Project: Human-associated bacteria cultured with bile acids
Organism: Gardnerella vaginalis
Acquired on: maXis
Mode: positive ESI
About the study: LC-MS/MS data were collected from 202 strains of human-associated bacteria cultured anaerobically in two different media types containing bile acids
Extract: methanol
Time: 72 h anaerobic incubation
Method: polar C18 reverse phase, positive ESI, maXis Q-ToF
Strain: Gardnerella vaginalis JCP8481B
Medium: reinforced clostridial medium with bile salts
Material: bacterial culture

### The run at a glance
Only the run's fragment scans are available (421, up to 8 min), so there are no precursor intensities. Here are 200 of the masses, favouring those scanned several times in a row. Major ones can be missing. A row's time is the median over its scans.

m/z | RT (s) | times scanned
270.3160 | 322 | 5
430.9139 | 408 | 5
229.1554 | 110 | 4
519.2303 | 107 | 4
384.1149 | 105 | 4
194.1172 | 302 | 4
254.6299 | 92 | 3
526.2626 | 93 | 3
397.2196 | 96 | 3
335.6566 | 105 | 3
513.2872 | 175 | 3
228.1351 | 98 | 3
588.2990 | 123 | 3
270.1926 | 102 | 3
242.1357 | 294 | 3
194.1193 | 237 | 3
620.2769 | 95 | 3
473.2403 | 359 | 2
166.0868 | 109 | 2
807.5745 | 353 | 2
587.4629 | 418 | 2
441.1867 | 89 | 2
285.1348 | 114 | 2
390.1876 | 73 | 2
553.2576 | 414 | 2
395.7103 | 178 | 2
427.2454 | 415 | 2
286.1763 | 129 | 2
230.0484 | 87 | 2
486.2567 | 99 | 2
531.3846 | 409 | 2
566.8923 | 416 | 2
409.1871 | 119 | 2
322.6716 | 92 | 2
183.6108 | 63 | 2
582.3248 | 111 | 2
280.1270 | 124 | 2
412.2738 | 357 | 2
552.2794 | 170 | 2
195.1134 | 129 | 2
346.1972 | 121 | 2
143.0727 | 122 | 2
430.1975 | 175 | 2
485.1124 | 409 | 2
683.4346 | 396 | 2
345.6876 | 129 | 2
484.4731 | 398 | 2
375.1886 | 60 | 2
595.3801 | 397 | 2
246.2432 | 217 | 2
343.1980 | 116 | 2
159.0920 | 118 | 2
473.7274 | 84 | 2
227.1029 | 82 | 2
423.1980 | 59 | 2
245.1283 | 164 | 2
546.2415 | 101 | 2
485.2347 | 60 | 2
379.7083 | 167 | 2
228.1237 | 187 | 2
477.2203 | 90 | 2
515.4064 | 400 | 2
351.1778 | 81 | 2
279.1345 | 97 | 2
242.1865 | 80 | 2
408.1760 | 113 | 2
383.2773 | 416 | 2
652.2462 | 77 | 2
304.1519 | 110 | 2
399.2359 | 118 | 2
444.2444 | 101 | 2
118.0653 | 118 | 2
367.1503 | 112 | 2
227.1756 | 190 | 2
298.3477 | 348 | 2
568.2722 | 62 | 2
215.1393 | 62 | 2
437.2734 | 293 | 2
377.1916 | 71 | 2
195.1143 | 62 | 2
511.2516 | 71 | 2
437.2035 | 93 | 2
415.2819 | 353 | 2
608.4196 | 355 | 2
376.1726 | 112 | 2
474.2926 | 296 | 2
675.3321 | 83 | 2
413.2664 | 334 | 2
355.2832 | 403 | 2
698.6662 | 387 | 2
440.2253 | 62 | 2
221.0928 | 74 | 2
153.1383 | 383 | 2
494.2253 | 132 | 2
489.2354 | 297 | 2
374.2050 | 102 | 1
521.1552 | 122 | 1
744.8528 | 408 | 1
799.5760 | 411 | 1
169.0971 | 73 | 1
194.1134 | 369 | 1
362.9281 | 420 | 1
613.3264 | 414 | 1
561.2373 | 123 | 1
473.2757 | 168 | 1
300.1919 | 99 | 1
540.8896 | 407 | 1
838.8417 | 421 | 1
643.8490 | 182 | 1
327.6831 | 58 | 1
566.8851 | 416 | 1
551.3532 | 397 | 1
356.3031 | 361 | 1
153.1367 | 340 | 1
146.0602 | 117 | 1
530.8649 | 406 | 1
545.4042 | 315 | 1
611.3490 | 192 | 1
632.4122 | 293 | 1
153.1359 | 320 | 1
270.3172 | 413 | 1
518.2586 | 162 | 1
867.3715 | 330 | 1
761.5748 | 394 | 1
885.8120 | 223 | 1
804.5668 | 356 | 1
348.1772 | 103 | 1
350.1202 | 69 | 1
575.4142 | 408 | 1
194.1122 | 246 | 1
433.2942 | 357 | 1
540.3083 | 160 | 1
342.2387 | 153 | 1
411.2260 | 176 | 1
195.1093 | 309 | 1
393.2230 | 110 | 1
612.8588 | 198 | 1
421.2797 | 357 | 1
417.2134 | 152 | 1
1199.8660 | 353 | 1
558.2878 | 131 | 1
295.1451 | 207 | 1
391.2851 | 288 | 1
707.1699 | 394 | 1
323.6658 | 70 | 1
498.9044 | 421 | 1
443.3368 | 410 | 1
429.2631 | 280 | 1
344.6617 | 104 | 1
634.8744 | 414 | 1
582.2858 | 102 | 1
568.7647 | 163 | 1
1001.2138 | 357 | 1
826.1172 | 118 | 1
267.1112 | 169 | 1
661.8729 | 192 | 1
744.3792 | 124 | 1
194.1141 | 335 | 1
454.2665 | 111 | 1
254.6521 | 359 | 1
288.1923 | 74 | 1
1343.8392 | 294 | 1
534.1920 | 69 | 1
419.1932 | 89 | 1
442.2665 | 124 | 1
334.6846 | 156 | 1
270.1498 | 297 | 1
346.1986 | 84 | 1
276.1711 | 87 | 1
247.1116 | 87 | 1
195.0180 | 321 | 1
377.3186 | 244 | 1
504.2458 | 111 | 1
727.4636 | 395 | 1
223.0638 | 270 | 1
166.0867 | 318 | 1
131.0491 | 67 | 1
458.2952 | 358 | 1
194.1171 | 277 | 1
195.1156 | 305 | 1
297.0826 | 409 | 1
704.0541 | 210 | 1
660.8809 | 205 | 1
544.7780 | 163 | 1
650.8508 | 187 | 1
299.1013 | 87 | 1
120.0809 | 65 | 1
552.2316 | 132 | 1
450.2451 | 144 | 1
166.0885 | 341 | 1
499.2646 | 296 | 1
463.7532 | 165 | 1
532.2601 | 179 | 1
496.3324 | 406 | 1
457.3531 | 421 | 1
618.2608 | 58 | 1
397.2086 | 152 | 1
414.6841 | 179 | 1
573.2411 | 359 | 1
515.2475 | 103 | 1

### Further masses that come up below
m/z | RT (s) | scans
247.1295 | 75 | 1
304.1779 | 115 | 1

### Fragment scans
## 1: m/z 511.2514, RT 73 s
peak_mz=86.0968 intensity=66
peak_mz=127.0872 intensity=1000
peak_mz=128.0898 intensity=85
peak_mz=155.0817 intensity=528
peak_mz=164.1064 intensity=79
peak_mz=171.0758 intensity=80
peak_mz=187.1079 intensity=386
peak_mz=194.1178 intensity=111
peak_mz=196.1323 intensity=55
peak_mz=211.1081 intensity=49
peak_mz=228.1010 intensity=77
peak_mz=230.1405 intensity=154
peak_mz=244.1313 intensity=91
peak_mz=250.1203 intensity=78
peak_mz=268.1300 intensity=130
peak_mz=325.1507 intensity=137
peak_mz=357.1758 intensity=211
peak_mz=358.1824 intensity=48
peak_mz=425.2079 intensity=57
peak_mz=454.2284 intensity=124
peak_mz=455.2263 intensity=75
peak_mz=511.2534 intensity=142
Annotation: [M+H]+ of C22H34N6O8; a weak lead is CC(NC(=O)C1CCCN1C(=O)CNC(=O)C1CC(O)CN1C(=O)C1CCCN1C(=O)CN)C(=O)O or something close to it.
Peak assignments: 511.2534 = C22H35N6O8+ (precursor); 455.2263 = C19H31N6O7+ (C3H4O lost); 454.2284 = C20H32N5O7+ (C2H3NO lost); 357.1758 = C15H25N4O6+; 325.1507 = C14H21N4O5+; 268.1300 = C12H18N3O4+; 230.1405 = C12H16N5+; 228.1010 = C14H14NO2+; 211.1081 = C10H15N2O3+; 196.1323 = C11H18NO2+; 194.1178 = C11H16NO2+; 187.1079 = C8H15N2O3+; 171.0758 = C7H11N2O3+; 164.1064 = C10H14NO+; 155.0817 = C7H11N2O2+; 127.0872 = C6H11N2O+; 86.0968 = C5H12N+

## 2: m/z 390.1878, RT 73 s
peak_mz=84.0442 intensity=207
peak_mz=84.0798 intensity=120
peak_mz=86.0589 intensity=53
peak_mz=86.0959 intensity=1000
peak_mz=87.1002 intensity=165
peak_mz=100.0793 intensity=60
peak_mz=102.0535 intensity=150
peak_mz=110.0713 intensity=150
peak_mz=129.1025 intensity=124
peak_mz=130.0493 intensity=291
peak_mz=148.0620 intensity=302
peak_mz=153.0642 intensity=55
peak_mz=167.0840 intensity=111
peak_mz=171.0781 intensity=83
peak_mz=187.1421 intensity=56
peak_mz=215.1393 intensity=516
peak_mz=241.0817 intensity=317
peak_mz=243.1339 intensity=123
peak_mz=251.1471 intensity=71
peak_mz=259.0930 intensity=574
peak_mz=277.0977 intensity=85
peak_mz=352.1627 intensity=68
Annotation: C16H28N3O8+; most likely C16H27N3O8 as [M+H]+. No structure assigned. Likely class: Polypeptides.
Peak assignments: 259.0930 = C10H15N2O6+; 243.1339 = C11H19N2O4+; 241.0817 = C10H13N2O5+; 215.1393 = C10H19N2O3+; 130.0493 = C5H8NO3+; 129.1025 = C6H13N2O+; 110.0713 = C5H8N3+; 86.0959 = C5H12N+; 84.0798 = C5H10N+; 84.0442 = C4H6NO+
Possible structures for C16H27N3O8 [M+H]+ (probability): Ile-Glu-Glu, CCC(C)C(N)C(=O)NC(CCC(=O)O)C(=O)NC(CCC(=O)O)C(=O)O 0.08; Leu-Glu-Glu, CC(C)CC(N)C(=O)NC(CCC(=O)O)C(=O)NC(CCC(=O)O)C(=O)O 0.06; something else 0.86

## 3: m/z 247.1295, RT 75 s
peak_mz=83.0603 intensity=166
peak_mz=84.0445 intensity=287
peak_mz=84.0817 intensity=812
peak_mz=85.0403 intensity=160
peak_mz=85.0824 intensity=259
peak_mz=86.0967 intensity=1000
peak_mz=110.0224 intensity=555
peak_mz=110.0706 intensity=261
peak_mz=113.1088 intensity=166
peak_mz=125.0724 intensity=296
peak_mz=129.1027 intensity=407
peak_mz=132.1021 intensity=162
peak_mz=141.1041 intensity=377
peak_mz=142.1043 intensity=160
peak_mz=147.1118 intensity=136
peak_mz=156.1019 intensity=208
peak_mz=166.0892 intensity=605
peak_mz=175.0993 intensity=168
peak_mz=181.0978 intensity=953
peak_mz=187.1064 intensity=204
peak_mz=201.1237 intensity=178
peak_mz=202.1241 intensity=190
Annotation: [M+H]+ of C10H18N2O5; probably aspartylleucine, CC(C)CC(NC(=O)C(N)CC(=O)O)C(=O)O or a near isomer. Likely class: Carboxylic acids and derivatives.
Peak assignments: 201.1237 = C9H17N2O3+ (CH2O2 lost); 181.0978 = C9H13N2O2+; 156.1019 = C8H14NO2+ (C2H5NO3 lost); 147.1118 = C6H15N2O2+; 132.1021 = C6H14NO2+; 129.1027 = C6H13N2O+; 86.0967 = C5H12N+; 85.0403 = C3H5N2O+; 84.0817 = C5H10N+; 84.0445 = C4H6NO+; 83.0603 = C4H7N2+
Possible structures for C10H18N2O5 [M+H]+ (probability): aspartylleucine, CC(C)CC(NC(=O)C(N)CC(=O)O)C(=O)O 0.36; Asp-Ile, CCC(C)C(NC(=O)C(N)CC(=O)O)C(=O)O 0.04; something else 0.60

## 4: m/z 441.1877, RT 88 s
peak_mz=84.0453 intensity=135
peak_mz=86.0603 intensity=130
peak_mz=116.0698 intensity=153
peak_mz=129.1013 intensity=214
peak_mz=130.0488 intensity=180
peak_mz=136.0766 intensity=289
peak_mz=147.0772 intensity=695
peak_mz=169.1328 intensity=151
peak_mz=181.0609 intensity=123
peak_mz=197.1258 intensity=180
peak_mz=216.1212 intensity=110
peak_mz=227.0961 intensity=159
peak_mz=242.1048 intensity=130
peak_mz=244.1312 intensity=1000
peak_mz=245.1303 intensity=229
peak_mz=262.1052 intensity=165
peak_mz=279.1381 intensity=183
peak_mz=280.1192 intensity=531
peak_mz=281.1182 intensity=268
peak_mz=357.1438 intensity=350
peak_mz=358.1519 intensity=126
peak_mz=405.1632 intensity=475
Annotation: C20H29N2O9+; most likely C20H28N2O9 as [M+H]+. No structure assigned. A better scan would help confirm this.
Peak assignments: 405.1632 = C20H25N2O7+ (2 H2O lost); 358.1519 = C19H22N2O5+•; 357.1438 = C19H21N2O5+; 281.1182 = C18H17O3+; 280.1192 = C14H18NO5+; 279.1381 = C19H19O2+; 242.1048 = C14H14N2O2+•; 181.0609 = C8H9N2O3+; 169.1328 = C9H17N2O+; 147.0772 = C5H11N2O3+; 136.0766 = C8H10NO+; 129.1013 = C6H13N2O+; 116.0698 = C5H10NO2+; 86.0603 = C4H8NO+; 84.0453 = C4H6NO+
Possible structures for C20H28N2O9 [M+H]+ (probability): O=C(CNC(Cc1ccc(O)cc1)C(=O)N1CCCC1C(=O)O)C(O)C(O)C(O)CO (in silico) 0.06; O=C(O)C1CCCN1C(=O)C(Cc1ccc(O)cc1)NCC1(O)OC(CO)C(O)C1O (in silico) 0.05; something else 0.89

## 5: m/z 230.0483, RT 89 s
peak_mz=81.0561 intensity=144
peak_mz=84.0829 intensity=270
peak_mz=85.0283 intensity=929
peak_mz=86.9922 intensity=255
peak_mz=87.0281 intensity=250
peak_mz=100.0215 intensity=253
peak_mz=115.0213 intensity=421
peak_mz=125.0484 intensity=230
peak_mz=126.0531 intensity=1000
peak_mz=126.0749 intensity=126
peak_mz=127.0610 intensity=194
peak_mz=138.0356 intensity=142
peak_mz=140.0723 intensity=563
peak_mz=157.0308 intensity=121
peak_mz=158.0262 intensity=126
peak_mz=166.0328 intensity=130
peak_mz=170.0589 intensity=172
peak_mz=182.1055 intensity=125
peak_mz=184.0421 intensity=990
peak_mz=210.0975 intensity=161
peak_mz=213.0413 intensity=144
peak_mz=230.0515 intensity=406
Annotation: C9H12NO4S+; most likely C9H11NO4S as [M+H]+. No structure assigned.

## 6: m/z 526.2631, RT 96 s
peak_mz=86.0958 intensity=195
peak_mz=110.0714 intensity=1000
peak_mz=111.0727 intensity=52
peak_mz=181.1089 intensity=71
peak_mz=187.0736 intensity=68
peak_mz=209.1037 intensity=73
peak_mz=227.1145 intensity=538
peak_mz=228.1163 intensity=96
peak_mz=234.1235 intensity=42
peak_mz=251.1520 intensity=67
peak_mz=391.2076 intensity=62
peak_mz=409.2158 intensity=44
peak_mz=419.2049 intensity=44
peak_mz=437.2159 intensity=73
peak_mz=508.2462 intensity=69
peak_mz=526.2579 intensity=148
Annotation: C22H36N7O8+; most likely C22H35N7O8 as [M+H]+. No structure assigned. Likely class: Polypeptides.
Peak assignments: 526.2579 = C22H36N7O8+ (precursor); 419.2049 = C19H27N6O5+; 234.1235 = C12H16N3O2+; 227.1145 = C9H15N4O3+; 209.1037 = C9H13N4O2+; 187.0736 = C8H7N6+; 181.1089 = C8H13N4O+; 110.0714 = C5H8N3+; 86.0958 = C5H12N+
Possible structures for C22H35N7O8 [M+H]+ (probability): CCC(C)C(NC(=O)CNC(=O)C(N)CCC(=O)O)C(=O)NC(Cc1cnc[nH]1)C(=O)NC(C)C(=O)O (in silico) 0.14; CC(C)CC(NC(=O)CNC(=O)C(N)CCC(=O)O)C(=O)NC(Cc1cnc[nH]1)C(=O)NC(C)C(=O)O 0.08; something else 0.78

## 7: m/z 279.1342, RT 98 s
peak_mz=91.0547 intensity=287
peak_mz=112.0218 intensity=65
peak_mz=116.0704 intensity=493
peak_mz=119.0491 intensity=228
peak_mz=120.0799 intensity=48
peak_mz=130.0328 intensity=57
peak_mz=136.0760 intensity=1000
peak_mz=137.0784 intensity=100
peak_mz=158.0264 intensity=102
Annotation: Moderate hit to tyrosyl-proline, c1(CC(N)C(=O)N2CCCC2C(=O)O)ccc(O)cc1; C14H18N2O4 as [M+H]+. The formula is firmer than the structure.
Peak assignments: 136.0760 = C8H10NO+; 120.0799 = C8H10N+; 119.0491 = C8H7O+; 116.0704 = C5H10NO2+; 91.0547 = C7H7+

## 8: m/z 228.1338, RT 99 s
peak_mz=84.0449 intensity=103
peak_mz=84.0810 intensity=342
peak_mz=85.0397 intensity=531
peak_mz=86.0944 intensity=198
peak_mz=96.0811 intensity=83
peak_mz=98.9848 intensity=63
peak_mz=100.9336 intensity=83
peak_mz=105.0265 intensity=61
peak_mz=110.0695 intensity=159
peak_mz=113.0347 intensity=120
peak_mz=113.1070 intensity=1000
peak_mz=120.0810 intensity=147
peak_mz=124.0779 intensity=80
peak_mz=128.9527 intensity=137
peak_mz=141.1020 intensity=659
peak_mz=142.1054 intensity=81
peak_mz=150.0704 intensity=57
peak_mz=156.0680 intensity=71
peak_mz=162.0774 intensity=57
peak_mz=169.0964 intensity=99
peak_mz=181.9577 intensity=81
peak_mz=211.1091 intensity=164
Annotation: C10H18N3O3+; most likely C10H17N3O3 as [M+H]+. No structure assigned. Likely class: Carboxylic acids and derivatives.
Peak assignments: 169.0964 = C8H13N2O2+ (C2H5NO lost); 141.1020 = C7H13N2O+ (C3H5NO2 lost); 120.0810 = C8H10N+; 113.1070 = C6H13N2+; 113.0347 = C4H5N2O2+; 96.0811 = C6H10N+; 85.0397 = C3H5N2O+; 84.0810 = C5H10N+; 84.0449 = C4H6NO+
Possible structures for C10H17N3O3 [M+H]+ (probability): CC(C)CC1NC(=O)C(CC(N)=O)NC1=O 0.13; Cordycedipeptide A, CCC(C)C1NC(=O)C(CC(N)=O)NC1=O 0.13; something else 0.74

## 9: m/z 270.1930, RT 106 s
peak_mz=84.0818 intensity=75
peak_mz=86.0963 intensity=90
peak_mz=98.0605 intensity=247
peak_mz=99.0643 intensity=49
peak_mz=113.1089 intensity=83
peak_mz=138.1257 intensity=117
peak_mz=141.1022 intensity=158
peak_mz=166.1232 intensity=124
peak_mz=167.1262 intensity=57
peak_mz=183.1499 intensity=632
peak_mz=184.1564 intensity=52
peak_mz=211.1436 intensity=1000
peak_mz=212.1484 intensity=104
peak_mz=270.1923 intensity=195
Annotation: C12H24N5O2+; most likely C12H23N5O2 as [M+H]+. No structure assigned. Likely class: Carboxylic acids and derivatives.
Peak assignments: 270.1923 = C12H24N5O2+ (precursor); 211.1436 = C11H19N2O2+ (CH5N3 lost); 184.1564 = C8H18N5+ (C4H6O2 lost); 183.1499 = C10H19N2O+ (C2H5N3O lost); 166.1232 = C10H16NO+; 141.1022 = C7H13N2O+; 98.0605 = C5H8NO+; 86.0963 = C5H12N+
Possible structures for C12H23N5O2 [M+H]+ (probability): cyclo(L-Leu-Arg), CC(C)CC1NC(=O)C(CCCNC(=N)N)NC1=O 0.44; CCC(C)C1NC(=O)C(CCCNC(=N)N)NC1=O (in silico) 0.07; something else 0.49

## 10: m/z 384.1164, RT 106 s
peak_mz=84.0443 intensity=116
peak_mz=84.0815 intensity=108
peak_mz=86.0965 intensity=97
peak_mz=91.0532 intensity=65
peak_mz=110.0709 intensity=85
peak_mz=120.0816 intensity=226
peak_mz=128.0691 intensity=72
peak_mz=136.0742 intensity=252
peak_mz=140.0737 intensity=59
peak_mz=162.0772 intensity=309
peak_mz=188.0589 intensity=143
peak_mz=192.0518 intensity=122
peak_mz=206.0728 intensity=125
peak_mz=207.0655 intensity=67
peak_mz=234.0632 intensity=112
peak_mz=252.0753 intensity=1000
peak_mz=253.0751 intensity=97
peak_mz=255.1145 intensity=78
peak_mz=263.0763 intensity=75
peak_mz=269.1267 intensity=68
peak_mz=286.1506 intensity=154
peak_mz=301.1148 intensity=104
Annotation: [M+H]+ of C14H17N5O8; probably S-N6-succinyladenosine, O=C(O)CC(Nc1ncnc2c1ncn2C1OC(CO)C(O)C1O)C(=O)O or a near isomer. Likely class: Purine nucleosides.
Peak assignments: 301.1148 = C11H17N4O6+ (C3HNO2 lost); 252.0753 = C11H12N2O5+•; 192.0518 = C7H6N5O2+; 188.0589 = C10H8N2O2+•; 162.0772 = C7H8N5+; 136.0742 = C6H8N4+•; 120.0816 = C8H10N+; 110.0709 = C5H8N3+; 86.0965 = C5H12N+; 84.0815 = C5H10N+; 84.0443 = C4H6NO+
Possible structures for C14H17N5O8 [M+H]+ (probability): S-N6-succinyladenosine, O=C(O)CC(Nc1ncnc2c1ncn2C1OC(CO)C(O)C1O)C(=O)O 0.43; something else 0.57

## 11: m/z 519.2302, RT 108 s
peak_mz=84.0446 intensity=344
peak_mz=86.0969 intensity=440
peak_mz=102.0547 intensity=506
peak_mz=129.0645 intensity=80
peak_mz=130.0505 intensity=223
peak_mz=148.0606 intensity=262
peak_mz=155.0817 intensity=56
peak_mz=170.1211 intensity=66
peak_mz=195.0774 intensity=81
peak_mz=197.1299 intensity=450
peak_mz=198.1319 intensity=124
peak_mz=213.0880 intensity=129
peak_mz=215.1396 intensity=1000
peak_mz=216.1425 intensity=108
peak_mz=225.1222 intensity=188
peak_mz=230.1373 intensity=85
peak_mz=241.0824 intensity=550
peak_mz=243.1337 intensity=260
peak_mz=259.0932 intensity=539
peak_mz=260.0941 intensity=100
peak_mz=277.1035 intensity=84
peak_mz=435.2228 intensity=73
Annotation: C21H35N4O11+; most likely C21H34N4O11 as [M+H]+. No structure assigned. Likely class: Polypeptides.
Peak assignments: 277.1035 = C10H17N2O7+; 259.0932 = C10H15N2O6+; 243.1337 = C11H19N2O4+; 241.0824 = C10H13N2O5+; 225.1222 = C11H17N2O3+; 215.1396 = C10H19N2O3+; 213.0880 = C9H13N2O4+; 195.0774 = C9H11N2O3+; 155.0817 = C7H11N2O2+; 148.0606 = C5H10NO4+; 130.0505 = C5H8NO3+; 102.0547 = C4H8NO2+; 86.0969 = C5H12N+; 84.0446 = C4H6NO+
Possible structures for C21H34N4O11 [M+H]+ (probability): CC(C)CC(NC(=O)C(N)CCC(=O)O)C(=O)NC(CCC(=O)O)C(=O)NC(CCC(=O)O)C(=O)O (in silico) 0.15; something else 0.85

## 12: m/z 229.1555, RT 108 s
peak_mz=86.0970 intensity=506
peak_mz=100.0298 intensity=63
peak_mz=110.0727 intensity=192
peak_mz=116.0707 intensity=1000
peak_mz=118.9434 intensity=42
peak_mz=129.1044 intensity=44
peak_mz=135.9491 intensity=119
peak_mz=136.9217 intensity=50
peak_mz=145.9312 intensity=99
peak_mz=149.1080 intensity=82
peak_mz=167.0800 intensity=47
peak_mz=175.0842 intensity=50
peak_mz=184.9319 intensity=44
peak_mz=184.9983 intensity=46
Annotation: C11H21N2O3+; most likely C11H20N2O3 as [M+H]+. No structure assigned. Likely class: Carboxylic acids and derivatives.
Peak assignments: 149.1080 = C9H13N2+; 116.0707 = C5H10NO2+; 86.0970 = C5H12N+
Possible structures for C11H20N2O3 [M+H]+ (probability): H-Ile-Pro-OH, CCC(C)C(N)C(=O)N1CCCC1C(=O)O 0.09; Leucylproline, CC(C)CC(N)C(=O)N1CCCC1C(=O)O 0.07; something else 0.84

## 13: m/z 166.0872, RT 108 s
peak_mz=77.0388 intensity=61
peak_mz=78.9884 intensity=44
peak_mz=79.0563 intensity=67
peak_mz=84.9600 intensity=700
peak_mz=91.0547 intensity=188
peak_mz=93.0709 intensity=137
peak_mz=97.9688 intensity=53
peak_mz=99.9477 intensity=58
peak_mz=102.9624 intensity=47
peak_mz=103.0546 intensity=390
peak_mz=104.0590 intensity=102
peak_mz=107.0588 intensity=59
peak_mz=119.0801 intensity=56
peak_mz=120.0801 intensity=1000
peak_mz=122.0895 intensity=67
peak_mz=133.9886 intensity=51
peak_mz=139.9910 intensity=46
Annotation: Likely Phenylalanine, NC(Cc1ccccc1)C(=O)O (C9H11NO2, [M+H]+). A better scan would help confirm this.
Peak assignments: 120.0801 = C8H10N+ phenylalanine immonium; 103.0546 = C8H7+ (CH5NO2 lost); 91.0547 = C7H7+ benzyl/tropylium; 77.0388 = C6H5+ phenyl
Possible structures for C9H11NO2 [M+H]+ (probability): Phenylalanine, NC(Cc1ccccc1)C(=O)O 0.82; something else 0.18

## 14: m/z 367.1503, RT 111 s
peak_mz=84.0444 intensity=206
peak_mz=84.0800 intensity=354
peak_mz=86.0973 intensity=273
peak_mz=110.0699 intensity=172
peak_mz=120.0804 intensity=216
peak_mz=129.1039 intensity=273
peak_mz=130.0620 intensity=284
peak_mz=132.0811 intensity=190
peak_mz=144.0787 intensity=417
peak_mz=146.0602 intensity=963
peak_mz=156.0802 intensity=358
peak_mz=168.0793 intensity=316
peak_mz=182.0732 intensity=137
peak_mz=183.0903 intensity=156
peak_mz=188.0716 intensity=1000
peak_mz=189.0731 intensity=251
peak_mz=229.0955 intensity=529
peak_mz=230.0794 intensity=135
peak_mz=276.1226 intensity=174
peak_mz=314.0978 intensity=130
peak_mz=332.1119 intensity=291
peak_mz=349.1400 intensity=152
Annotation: Likely 1-beta-D-Glucopyranosyl-L-tryptophan, NC(Cc1cn(C2OC(CO)C(O)C(O)C2O)c2ccccc12)C(=O)O (C17H22N2O7, [M+H]+).
Peak assignments: 349.1400 = C17H21N2O6+ (H2O lost); 332.1119 = C17H18NO6+ (H2O + NH3 lost); 276.1226 = C15H18NO4+ (C2H5NO3 lost); 230.0794 = C10H14O6+•; 229.0955 = C10H15NO5+•; 188.0716 = C11H10NO2+; 182.0732 = C13H10O+•; 156.0802 = C11H10N+; 146.0602 = C9H8NO+; 132.0811 = C9H10N+; 120.0804 = C8H10N+; 86.0973 = C5H12N+; 84.0800 = C5H10N+; 84.0444 = C4H6NO+
Possible structures for C17H22N2O7 [M+H]+ (probability): 1-beta-D-Glucopyranosyl-L-tryptophan, NC(Cc1cn(C2OC(CO)C(O)C(O)C2O)c2ccccc12)C(=O)O 0.74; NC(Cc1c[nH]c2ccccc12)C(=O)OC1C(O)OC(CO)C(O)C1O 0.04; something else 0.22

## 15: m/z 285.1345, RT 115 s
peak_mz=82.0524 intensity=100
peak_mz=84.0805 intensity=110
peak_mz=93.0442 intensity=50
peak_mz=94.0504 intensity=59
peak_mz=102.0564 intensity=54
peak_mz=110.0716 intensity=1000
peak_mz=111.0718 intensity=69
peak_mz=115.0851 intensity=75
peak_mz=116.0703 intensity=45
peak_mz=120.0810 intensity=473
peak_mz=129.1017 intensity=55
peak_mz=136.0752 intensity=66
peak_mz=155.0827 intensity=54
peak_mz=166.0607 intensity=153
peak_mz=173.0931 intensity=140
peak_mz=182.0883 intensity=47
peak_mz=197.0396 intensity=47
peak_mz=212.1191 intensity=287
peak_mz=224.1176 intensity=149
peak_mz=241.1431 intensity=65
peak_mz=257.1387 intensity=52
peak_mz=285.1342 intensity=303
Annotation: [M+H]+ of C15H16N4O2; a weak lead is CYCLO(-HIS-PHE), O=C1NC(Cc2cnc[nH]2)C(=O)NC1Cc1ccccc1 or something close to it. Likely class: Carboxylic acids and derivatives.
Peak assignments: 285.1342 = C15H17N4O2+ (precursor); 257.1387 = C14H17N4O+ (CO lost); 224.1176 = C14H14N3+ (CH3NO2 lost); 212.1191 = C13H14N3+ (C2H3NO2 lost); 166.0607 = C7H8N3O2+; 136.0752 = C8H10NO+; 120.0810 = C8H10N+; 116.0703 = C5H10NO2+; 110.0716 = C5H8N3+; 93.0442 = C5H5N2+; 84.0805 = C5H10N+

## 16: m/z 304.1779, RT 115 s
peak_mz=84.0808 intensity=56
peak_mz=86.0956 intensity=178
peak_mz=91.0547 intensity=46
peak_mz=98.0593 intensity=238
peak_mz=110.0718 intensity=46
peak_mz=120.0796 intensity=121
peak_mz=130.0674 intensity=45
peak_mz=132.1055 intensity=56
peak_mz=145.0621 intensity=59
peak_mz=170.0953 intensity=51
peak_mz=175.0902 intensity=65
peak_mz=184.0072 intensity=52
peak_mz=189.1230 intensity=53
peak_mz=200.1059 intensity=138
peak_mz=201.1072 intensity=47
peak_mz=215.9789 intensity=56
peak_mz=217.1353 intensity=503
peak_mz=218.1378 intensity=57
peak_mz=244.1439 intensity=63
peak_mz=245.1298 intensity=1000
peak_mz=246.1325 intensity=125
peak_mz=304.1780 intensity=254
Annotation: [M+H]+ of C15H21N5O2; probably N=C(N)NCCCC1NC(=O)C(Cc2ccccc2)NC1=O or a near isomer. Likely class: Carboxylic acids and derivatives.
Peak assignments: 304.1780 = C15H22N5O2+ (precursor); 245.1298 = C14H17N2O2+ (CH5N3 lost); 244.1439 = C14H18N3O+ (CH4N2O lost); 110.0718 = C5H8N3+; 98.0593 = C5H8NO+; 91.0547 = C7H7+; 86.0956 = C5H12N+; 84.0808 = C5H10N+

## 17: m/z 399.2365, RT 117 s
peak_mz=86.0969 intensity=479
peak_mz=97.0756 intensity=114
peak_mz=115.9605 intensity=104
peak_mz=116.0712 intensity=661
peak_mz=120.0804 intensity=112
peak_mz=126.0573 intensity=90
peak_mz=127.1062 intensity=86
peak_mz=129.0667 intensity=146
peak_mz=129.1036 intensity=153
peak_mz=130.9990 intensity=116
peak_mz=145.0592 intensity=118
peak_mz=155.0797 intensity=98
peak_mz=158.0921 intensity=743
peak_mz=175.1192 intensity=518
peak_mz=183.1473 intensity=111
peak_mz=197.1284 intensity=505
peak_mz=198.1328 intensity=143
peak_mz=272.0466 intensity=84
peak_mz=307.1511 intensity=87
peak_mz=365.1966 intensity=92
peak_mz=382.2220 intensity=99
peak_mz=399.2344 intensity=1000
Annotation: [M+H]+ of C17H30N6O5; probably Pyroglutamylisoleucylarginine, CCC(C)C(NC(=O)C1CCC(=O)N1)C(=O)NC(CCCN=C(N)N)C(=O)O or a near isomer.
Peak assignments: 399.2344 = C17H31N6O5+ (precursor); 307.1511 = C15H21N3O4+•; 197.1284 = C10H17N2O2+; 175.1192 = C6H15N4O2+; 158.0921 = C6H12N3O2+; 155.0797 = C5H9N5O+•; 129.0667 = C5H9N2O2+; 120.0804 = C8H10N+; 116.0712 = C5H10NO2+; 97.0756 = C5H9N2+; 86.0969 = C5H12N+
Possible structures for C17H30N6O5 [M+H]+ (probability): Pyroglutamylisoleucylarginine, CCC(C)C(NC(=O)C1CCC(=O)N1)C(=O)NC(CCCN=C(N)N)C(=O)O 0.14; CC(C)CC(NC(=O)C1CCC(=O)N1)C(=O)NC(CCCN=C(N)N)C(=O)O 0.07; something else 0.79

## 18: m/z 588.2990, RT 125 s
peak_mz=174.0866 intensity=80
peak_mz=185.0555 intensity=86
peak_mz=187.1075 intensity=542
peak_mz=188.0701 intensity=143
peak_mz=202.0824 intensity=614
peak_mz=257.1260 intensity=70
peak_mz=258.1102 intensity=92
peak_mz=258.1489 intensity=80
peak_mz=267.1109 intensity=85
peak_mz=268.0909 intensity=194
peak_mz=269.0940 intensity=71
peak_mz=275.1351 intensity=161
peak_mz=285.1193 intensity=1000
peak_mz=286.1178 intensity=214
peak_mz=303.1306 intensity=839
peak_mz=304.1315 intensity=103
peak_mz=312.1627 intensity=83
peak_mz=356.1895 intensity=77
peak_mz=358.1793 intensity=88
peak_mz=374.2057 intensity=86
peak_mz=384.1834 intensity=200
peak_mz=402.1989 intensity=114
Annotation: C24H42N7O10+; most likely C24H41N7O10 as [M+H]+. No structure assigned. Likely class: Carboxylic acids and derivatives.
Peak assignments: 402.1989 = C16H28N5O7+; 384.1834 = C11H26N7O8+; 312.1627 = C8H22N7O6+; 303.1306 = C11H19N4O6+; 286.1178 = C15H16N3O3+; 275.1351 = C10H19N4O5+; 258.1489 = C16H20NO2+; 258.1102 = C11H12N7O+; 188.0701 = C11H10NO2+; 187.1075 = C8H15N2O3+; 185.0555 = C7H9N2O4+; 174.0866 = C6H12N3O3+

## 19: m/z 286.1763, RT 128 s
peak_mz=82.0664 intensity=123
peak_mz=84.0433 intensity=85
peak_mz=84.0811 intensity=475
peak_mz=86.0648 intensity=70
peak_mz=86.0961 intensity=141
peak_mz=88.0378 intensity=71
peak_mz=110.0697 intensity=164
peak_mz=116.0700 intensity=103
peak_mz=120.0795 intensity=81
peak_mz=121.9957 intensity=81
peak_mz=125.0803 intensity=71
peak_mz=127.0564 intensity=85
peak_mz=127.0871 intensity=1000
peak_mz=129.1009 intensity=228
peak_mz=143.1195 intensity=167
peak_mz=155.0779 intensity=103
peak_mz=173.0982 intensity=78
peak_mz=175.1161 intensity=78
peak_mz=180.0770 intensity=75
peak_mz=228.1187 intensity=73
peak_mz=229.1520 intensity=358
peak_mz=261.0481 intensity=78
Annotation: C13H24N3O4+; most likely C13H23N3O4 as [M+H]+. No structure assigned. Likely class: Carboxylic acids and derivatives.
Peak assignments: 127.0871 = C6H11N2O+; 116.0700 = C5H10NO2+; 86.0961 = C5H12N+; 84.0811 = C5H10N+
Possible structures for C13H23N3O4 [M+H]+ (probability): Gly-Pro-Ile, CCC(C)C(NC(=O)C1CCCN1C(=O)CN)C(=O)O 0.07; Gly-Pro-Leu, CC(C)CC(NC(=O)C1CCCN1C(=O)CN)C(=O)O 0.04; something else 0.89

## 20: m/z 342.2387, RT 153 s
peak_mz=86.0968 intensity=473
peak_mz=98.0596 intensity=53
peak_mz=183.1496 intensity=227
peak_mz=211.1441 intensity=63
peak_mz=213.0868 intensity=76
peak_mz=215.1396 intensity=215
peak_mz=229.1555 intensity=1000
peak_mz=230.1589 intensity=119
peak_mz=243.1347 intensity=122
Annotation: [M+H]+ of C17H31N3O4; probably diprotin A, CCC(C)C(N)C(=O)N1CCCC1C(=O)NC(C(=O)O)C(C)CC or a near isomer.
Peak assignments: 243.1347 = C11H19N2O4+ (C6H13N lost); 229.1555 = C11H21N2O3+; 215.1396 = C10H19N2O3+; 213.0868 = C9H13N2O4+; 211.1441 = C11H19N2O2+; 183.1496 = C10H19N2O+; 98.0596 = C5H8NO+; 86.0968 = C5H12N+

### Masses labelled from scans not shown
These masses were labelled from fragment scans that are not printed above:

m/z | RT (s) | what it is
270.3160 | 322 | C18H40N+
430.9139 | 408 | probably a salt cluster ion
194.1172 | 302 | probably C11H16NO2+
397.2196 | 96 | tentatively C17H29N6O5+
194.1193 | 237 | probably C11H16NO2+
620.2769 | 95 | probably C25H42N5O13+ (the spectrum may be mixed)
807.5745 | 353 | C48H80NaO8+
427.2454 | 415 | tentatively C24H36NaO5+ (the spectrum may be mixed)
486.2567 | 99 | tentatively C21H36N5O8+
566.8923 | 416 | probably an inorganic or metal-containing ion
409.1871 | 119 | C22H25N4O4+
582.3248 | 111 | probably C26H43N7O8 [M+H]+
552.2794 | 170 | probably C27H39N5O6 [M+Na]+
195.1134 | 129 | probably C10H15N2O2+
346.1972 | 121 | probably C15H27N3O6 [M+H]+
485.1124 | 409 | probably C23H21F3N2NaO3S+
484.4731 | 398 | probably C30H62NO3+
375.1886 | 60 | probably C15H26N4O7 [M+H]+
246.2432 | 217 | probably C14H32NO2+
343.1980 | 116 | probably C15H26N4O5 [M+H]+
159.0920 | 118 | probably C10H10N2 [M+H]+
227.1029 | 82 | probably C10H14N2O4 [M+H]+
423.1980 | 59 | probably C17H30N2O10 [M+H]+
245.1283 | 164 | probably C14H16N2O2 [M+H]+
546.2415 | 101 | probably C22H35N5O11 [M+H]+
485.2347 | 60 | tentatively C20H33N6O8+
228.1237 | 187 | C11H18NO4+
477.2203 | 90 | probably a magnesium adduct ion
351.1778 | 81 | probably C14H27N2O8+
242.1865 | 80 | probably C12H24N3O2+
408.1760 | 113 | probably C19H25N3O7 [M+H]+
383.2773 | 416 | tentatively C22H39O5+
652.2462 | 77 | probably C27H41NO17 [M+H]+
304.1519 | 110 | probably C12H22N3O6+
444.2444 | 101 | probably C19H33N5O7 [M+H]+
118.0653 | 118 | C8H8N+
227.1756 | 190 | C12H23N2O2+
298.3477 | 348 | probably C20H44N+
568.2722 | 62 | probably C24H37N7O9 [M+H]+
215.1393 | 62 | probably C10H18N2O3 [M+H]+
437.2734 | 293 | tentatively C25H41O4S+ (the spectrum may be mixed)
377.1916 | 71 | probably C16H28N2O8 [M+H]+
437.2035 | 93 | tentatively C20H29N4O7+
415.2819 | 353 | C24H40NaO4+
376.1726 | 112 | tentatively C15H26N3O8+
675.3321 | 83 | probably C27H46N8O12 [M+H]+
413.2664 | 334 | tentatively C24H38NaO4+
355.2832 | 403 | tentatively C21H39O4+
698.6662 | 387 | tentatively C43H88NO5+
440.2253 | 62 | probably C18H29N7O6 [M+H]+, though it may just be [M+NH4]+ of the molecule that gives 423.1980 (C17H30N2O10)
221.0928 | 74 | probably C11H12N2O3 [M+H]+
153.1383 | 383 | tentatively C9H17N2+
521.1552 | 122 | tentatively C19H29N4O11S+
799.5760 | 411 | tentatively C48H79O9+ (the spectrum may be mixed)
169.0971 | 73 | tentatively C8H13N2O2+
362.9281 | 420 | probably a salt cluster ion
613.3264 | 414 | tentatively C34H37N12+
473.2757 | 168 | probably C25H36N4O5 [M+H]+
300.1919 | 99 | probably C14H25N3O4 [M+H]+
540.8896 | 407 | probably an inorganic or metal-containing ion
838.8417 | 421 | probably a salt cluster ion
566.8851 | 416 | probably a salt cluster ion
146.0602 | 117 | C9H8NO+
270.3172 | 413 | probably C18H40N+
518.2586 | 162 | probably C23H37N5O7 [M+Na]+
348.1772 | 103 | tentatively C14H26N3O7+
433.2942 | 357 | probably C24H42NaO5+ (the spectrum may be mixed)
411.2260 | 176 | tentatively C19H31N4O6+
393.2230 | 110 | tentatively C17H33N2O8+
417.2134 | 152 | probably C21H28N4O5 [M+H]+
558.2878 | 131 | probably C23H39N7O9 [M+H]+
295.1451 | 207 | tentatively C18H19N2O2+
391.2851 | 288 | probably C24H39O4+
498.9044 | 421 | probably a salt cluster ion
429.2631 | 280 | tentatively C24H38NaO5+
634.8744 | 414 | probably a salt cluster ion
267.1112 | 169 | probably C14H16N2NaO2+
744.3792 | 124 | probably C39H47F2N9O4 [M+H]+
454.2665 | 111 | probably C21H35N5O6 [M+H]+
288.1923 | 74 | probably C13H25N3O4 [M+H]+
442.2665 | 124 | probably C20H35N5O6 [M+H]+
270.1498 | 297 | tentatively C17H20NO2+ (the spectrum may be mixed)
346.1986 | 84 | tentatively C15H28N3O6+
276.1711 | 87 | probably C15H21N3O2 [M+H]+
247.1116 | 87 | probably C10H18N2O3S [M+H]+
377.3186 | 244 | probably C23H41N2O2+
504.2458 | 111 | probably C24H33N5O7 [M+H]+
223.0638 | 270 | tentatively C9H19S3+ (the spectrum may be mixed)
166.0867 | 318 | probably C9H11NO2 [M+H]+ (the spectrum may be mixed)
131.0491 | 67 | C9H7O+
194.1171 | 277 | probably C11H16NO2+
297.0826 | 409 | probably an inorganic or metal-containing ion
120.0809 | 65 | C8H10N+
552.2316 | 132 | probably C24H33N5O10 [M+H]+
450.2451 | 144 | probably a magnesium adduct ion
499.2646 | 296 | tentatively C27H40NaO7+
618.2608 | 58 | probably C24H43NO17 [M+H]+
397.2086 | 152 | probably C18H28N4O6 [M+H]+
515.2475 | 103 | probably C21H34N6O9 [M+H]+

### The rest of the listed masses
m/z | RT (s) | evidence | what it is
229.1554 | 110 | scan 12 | probably C11H20N2O3 [M+H]+
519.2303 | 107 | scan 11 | probably C21H34N4O11 [M+H]+
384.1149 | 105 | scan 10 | likely S-N6-succinyladenosine or an isomer, C14H17N5O8 [M+H]+
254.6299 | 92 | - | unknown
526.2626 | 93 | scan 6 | probably C22H35N7O8 [M+H]+
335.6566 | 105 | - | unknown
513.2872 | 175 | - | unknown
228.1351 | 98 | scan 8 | probably C10H17N3O3 [M+H]+
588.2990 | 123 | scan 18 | probably C24H41N7O10 [M+H]+
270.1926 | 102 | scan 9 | probably C12H23N5O2 [M+H]+
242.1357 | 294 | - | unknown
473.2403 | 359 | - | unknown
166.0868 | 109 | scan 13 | likely Phenylalanine, C9H11NO2 [M+H]+
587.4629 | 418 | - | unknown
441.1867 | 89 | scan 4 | probably C20H28N2O9 [M+H]+
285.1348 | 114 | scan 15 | tentatively CYCLO(-HIS-PHE) or an isomer, C15H16N4O2 [M+H]+
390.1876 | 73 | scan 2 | probably C16H27N3O8 [M+H]+
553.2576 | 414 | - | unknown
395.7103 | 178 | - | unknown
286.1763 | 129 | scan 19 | probably C13H23N3O4 [M+H]+
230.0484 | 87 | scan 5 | probably C9H11NO4S [M+H]+
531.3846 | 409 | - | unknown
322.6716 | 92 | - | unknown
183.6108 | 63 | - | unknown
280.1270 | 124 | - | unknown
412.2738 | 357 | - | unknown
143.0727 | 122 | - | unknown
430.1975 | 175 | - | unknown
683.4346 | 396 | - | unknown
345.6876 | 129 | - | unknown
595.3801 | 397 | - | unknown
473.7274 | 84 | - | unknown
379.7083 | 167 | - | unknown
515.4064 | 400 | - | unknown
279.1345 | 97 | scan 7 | tentatively tyrosyl-proline or an isomer, C14H18N2O4 [M+H]+
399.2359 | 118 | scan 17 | likely Pyroglutamylisoleucylarginine or an isomer, C17H30N6O5 [M+H]+
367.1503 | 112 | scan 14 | likely 1-beta-D-Glucopyranosyl-L-tryptophan, C17H22N2O7 [M+H]+
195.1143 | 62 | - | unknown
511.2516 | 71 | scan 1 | tentatively CC(NC(=O)C1CCCN1C(=O)CNC(=O)C1CC(O)CN1C(=O)C1CCCN1C(=O)CN)C(=O)O or an isomer, C22H34N6O8 [M+H]+
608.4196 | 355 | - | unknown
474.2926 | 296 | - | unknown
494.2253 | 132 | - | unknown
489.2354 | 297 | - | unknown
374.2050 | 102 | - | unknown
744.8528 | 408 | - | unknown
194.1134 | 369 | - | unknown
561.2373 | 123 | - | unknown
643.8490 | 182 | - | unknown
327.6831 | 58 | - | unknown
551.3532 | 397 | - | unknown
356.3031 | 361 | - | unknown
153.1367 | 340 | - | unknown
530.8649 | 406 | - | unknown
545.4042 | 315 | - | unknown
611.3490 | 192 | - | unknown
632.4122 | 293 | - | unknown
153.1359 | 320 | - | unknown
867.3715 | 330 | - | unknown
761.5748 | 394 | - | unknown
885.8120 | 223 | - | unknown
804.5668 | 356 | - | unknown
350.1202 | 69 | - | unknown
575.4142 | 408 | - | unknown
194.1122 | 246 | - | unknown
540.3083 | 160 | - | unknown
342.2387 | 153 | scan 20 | likely diprotin A or an isomer, C17H31N3O4 [M+H]+
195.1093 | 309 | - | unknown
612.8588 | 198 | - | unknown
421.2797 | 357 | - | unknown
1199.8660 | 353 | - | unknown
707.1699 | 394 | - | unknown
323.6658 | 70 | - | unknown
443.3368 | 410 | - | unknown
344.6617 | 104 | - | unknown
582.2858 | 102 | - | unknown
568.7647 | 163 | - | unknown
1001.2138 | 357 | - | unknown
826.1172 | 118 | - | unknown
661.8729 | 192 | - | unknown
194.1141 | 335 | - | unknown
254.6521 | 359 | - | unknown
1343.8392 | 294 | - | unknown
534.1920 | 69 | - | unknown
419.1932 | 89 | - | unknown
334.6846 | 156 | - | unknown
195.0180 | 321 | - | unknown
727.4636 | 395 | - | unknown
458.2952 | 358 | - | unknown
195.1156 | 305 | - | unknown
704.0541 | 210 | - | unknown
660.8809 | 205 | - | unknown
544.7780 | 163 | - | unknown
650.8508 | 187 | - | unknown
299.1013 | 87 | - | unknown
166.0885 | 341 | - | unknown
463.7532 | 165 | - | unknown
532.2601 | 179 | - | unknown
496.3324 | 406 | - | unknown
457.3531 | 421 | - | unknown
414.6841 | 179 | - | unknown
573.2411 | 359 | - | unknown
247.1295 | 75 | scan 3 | likely aspartylleucine or an isomer, C10H18N2O5 [M+H]+
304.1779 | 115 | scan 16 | likely N=C(N)NCCCC1NC(=O)C(Cc2ccccc2)NC1=O or an isomer, C15H21N5O2 [M+H]+

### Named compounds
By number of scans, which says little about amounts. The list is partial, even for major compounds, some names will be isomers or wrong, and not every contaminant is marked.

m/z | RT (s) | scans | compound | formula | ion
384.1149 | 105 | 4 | likely S-N6-succinyladenosine or an isomer | C14H17N5O8 | [M+H]+
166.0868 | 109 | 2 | likely Phenylalanine | C9H11NO2 | [M+H]+
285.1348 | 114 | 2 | tentatively CYCLO(-HIS-PHE) or an isomer | C15H16N4O2 | [M+H]+
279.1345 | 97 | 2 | tentatively tyrosyl-proline or an isomer | C14H18N2O4 | [M+H]+
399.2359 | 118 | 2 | likely Pyroglutamylisoleucylarginine or an isomer | C17H30N6O5 | [M+H]+
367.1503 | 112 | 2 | likely 1-beta-D-Glucopyranosyl-L-tryptophan | C17H22N2O7 | [M+H]+
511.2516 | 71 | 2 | tentatively CC(NC(=O)C1CCCN1C(=O)CNC(=O)C1CC(O)CN1C(=O)C1CCCN1C(=O)CN)C(=O)O or an isomer | C22H34N6O8 | [M+H]+
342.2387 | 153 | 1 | likely diprotin A or an isomer | C17H31N3O4 | [M+H]+
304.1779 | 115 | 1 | likely N=C(N)NCCCC1NC(=O)C(Cc2ccccc2)NC1=O or an isomer | C15H21N5O2 | [M+H]+
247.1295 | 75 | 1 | likely aspartylleucine or an isomer | C10H18N2O5 | [M+H]+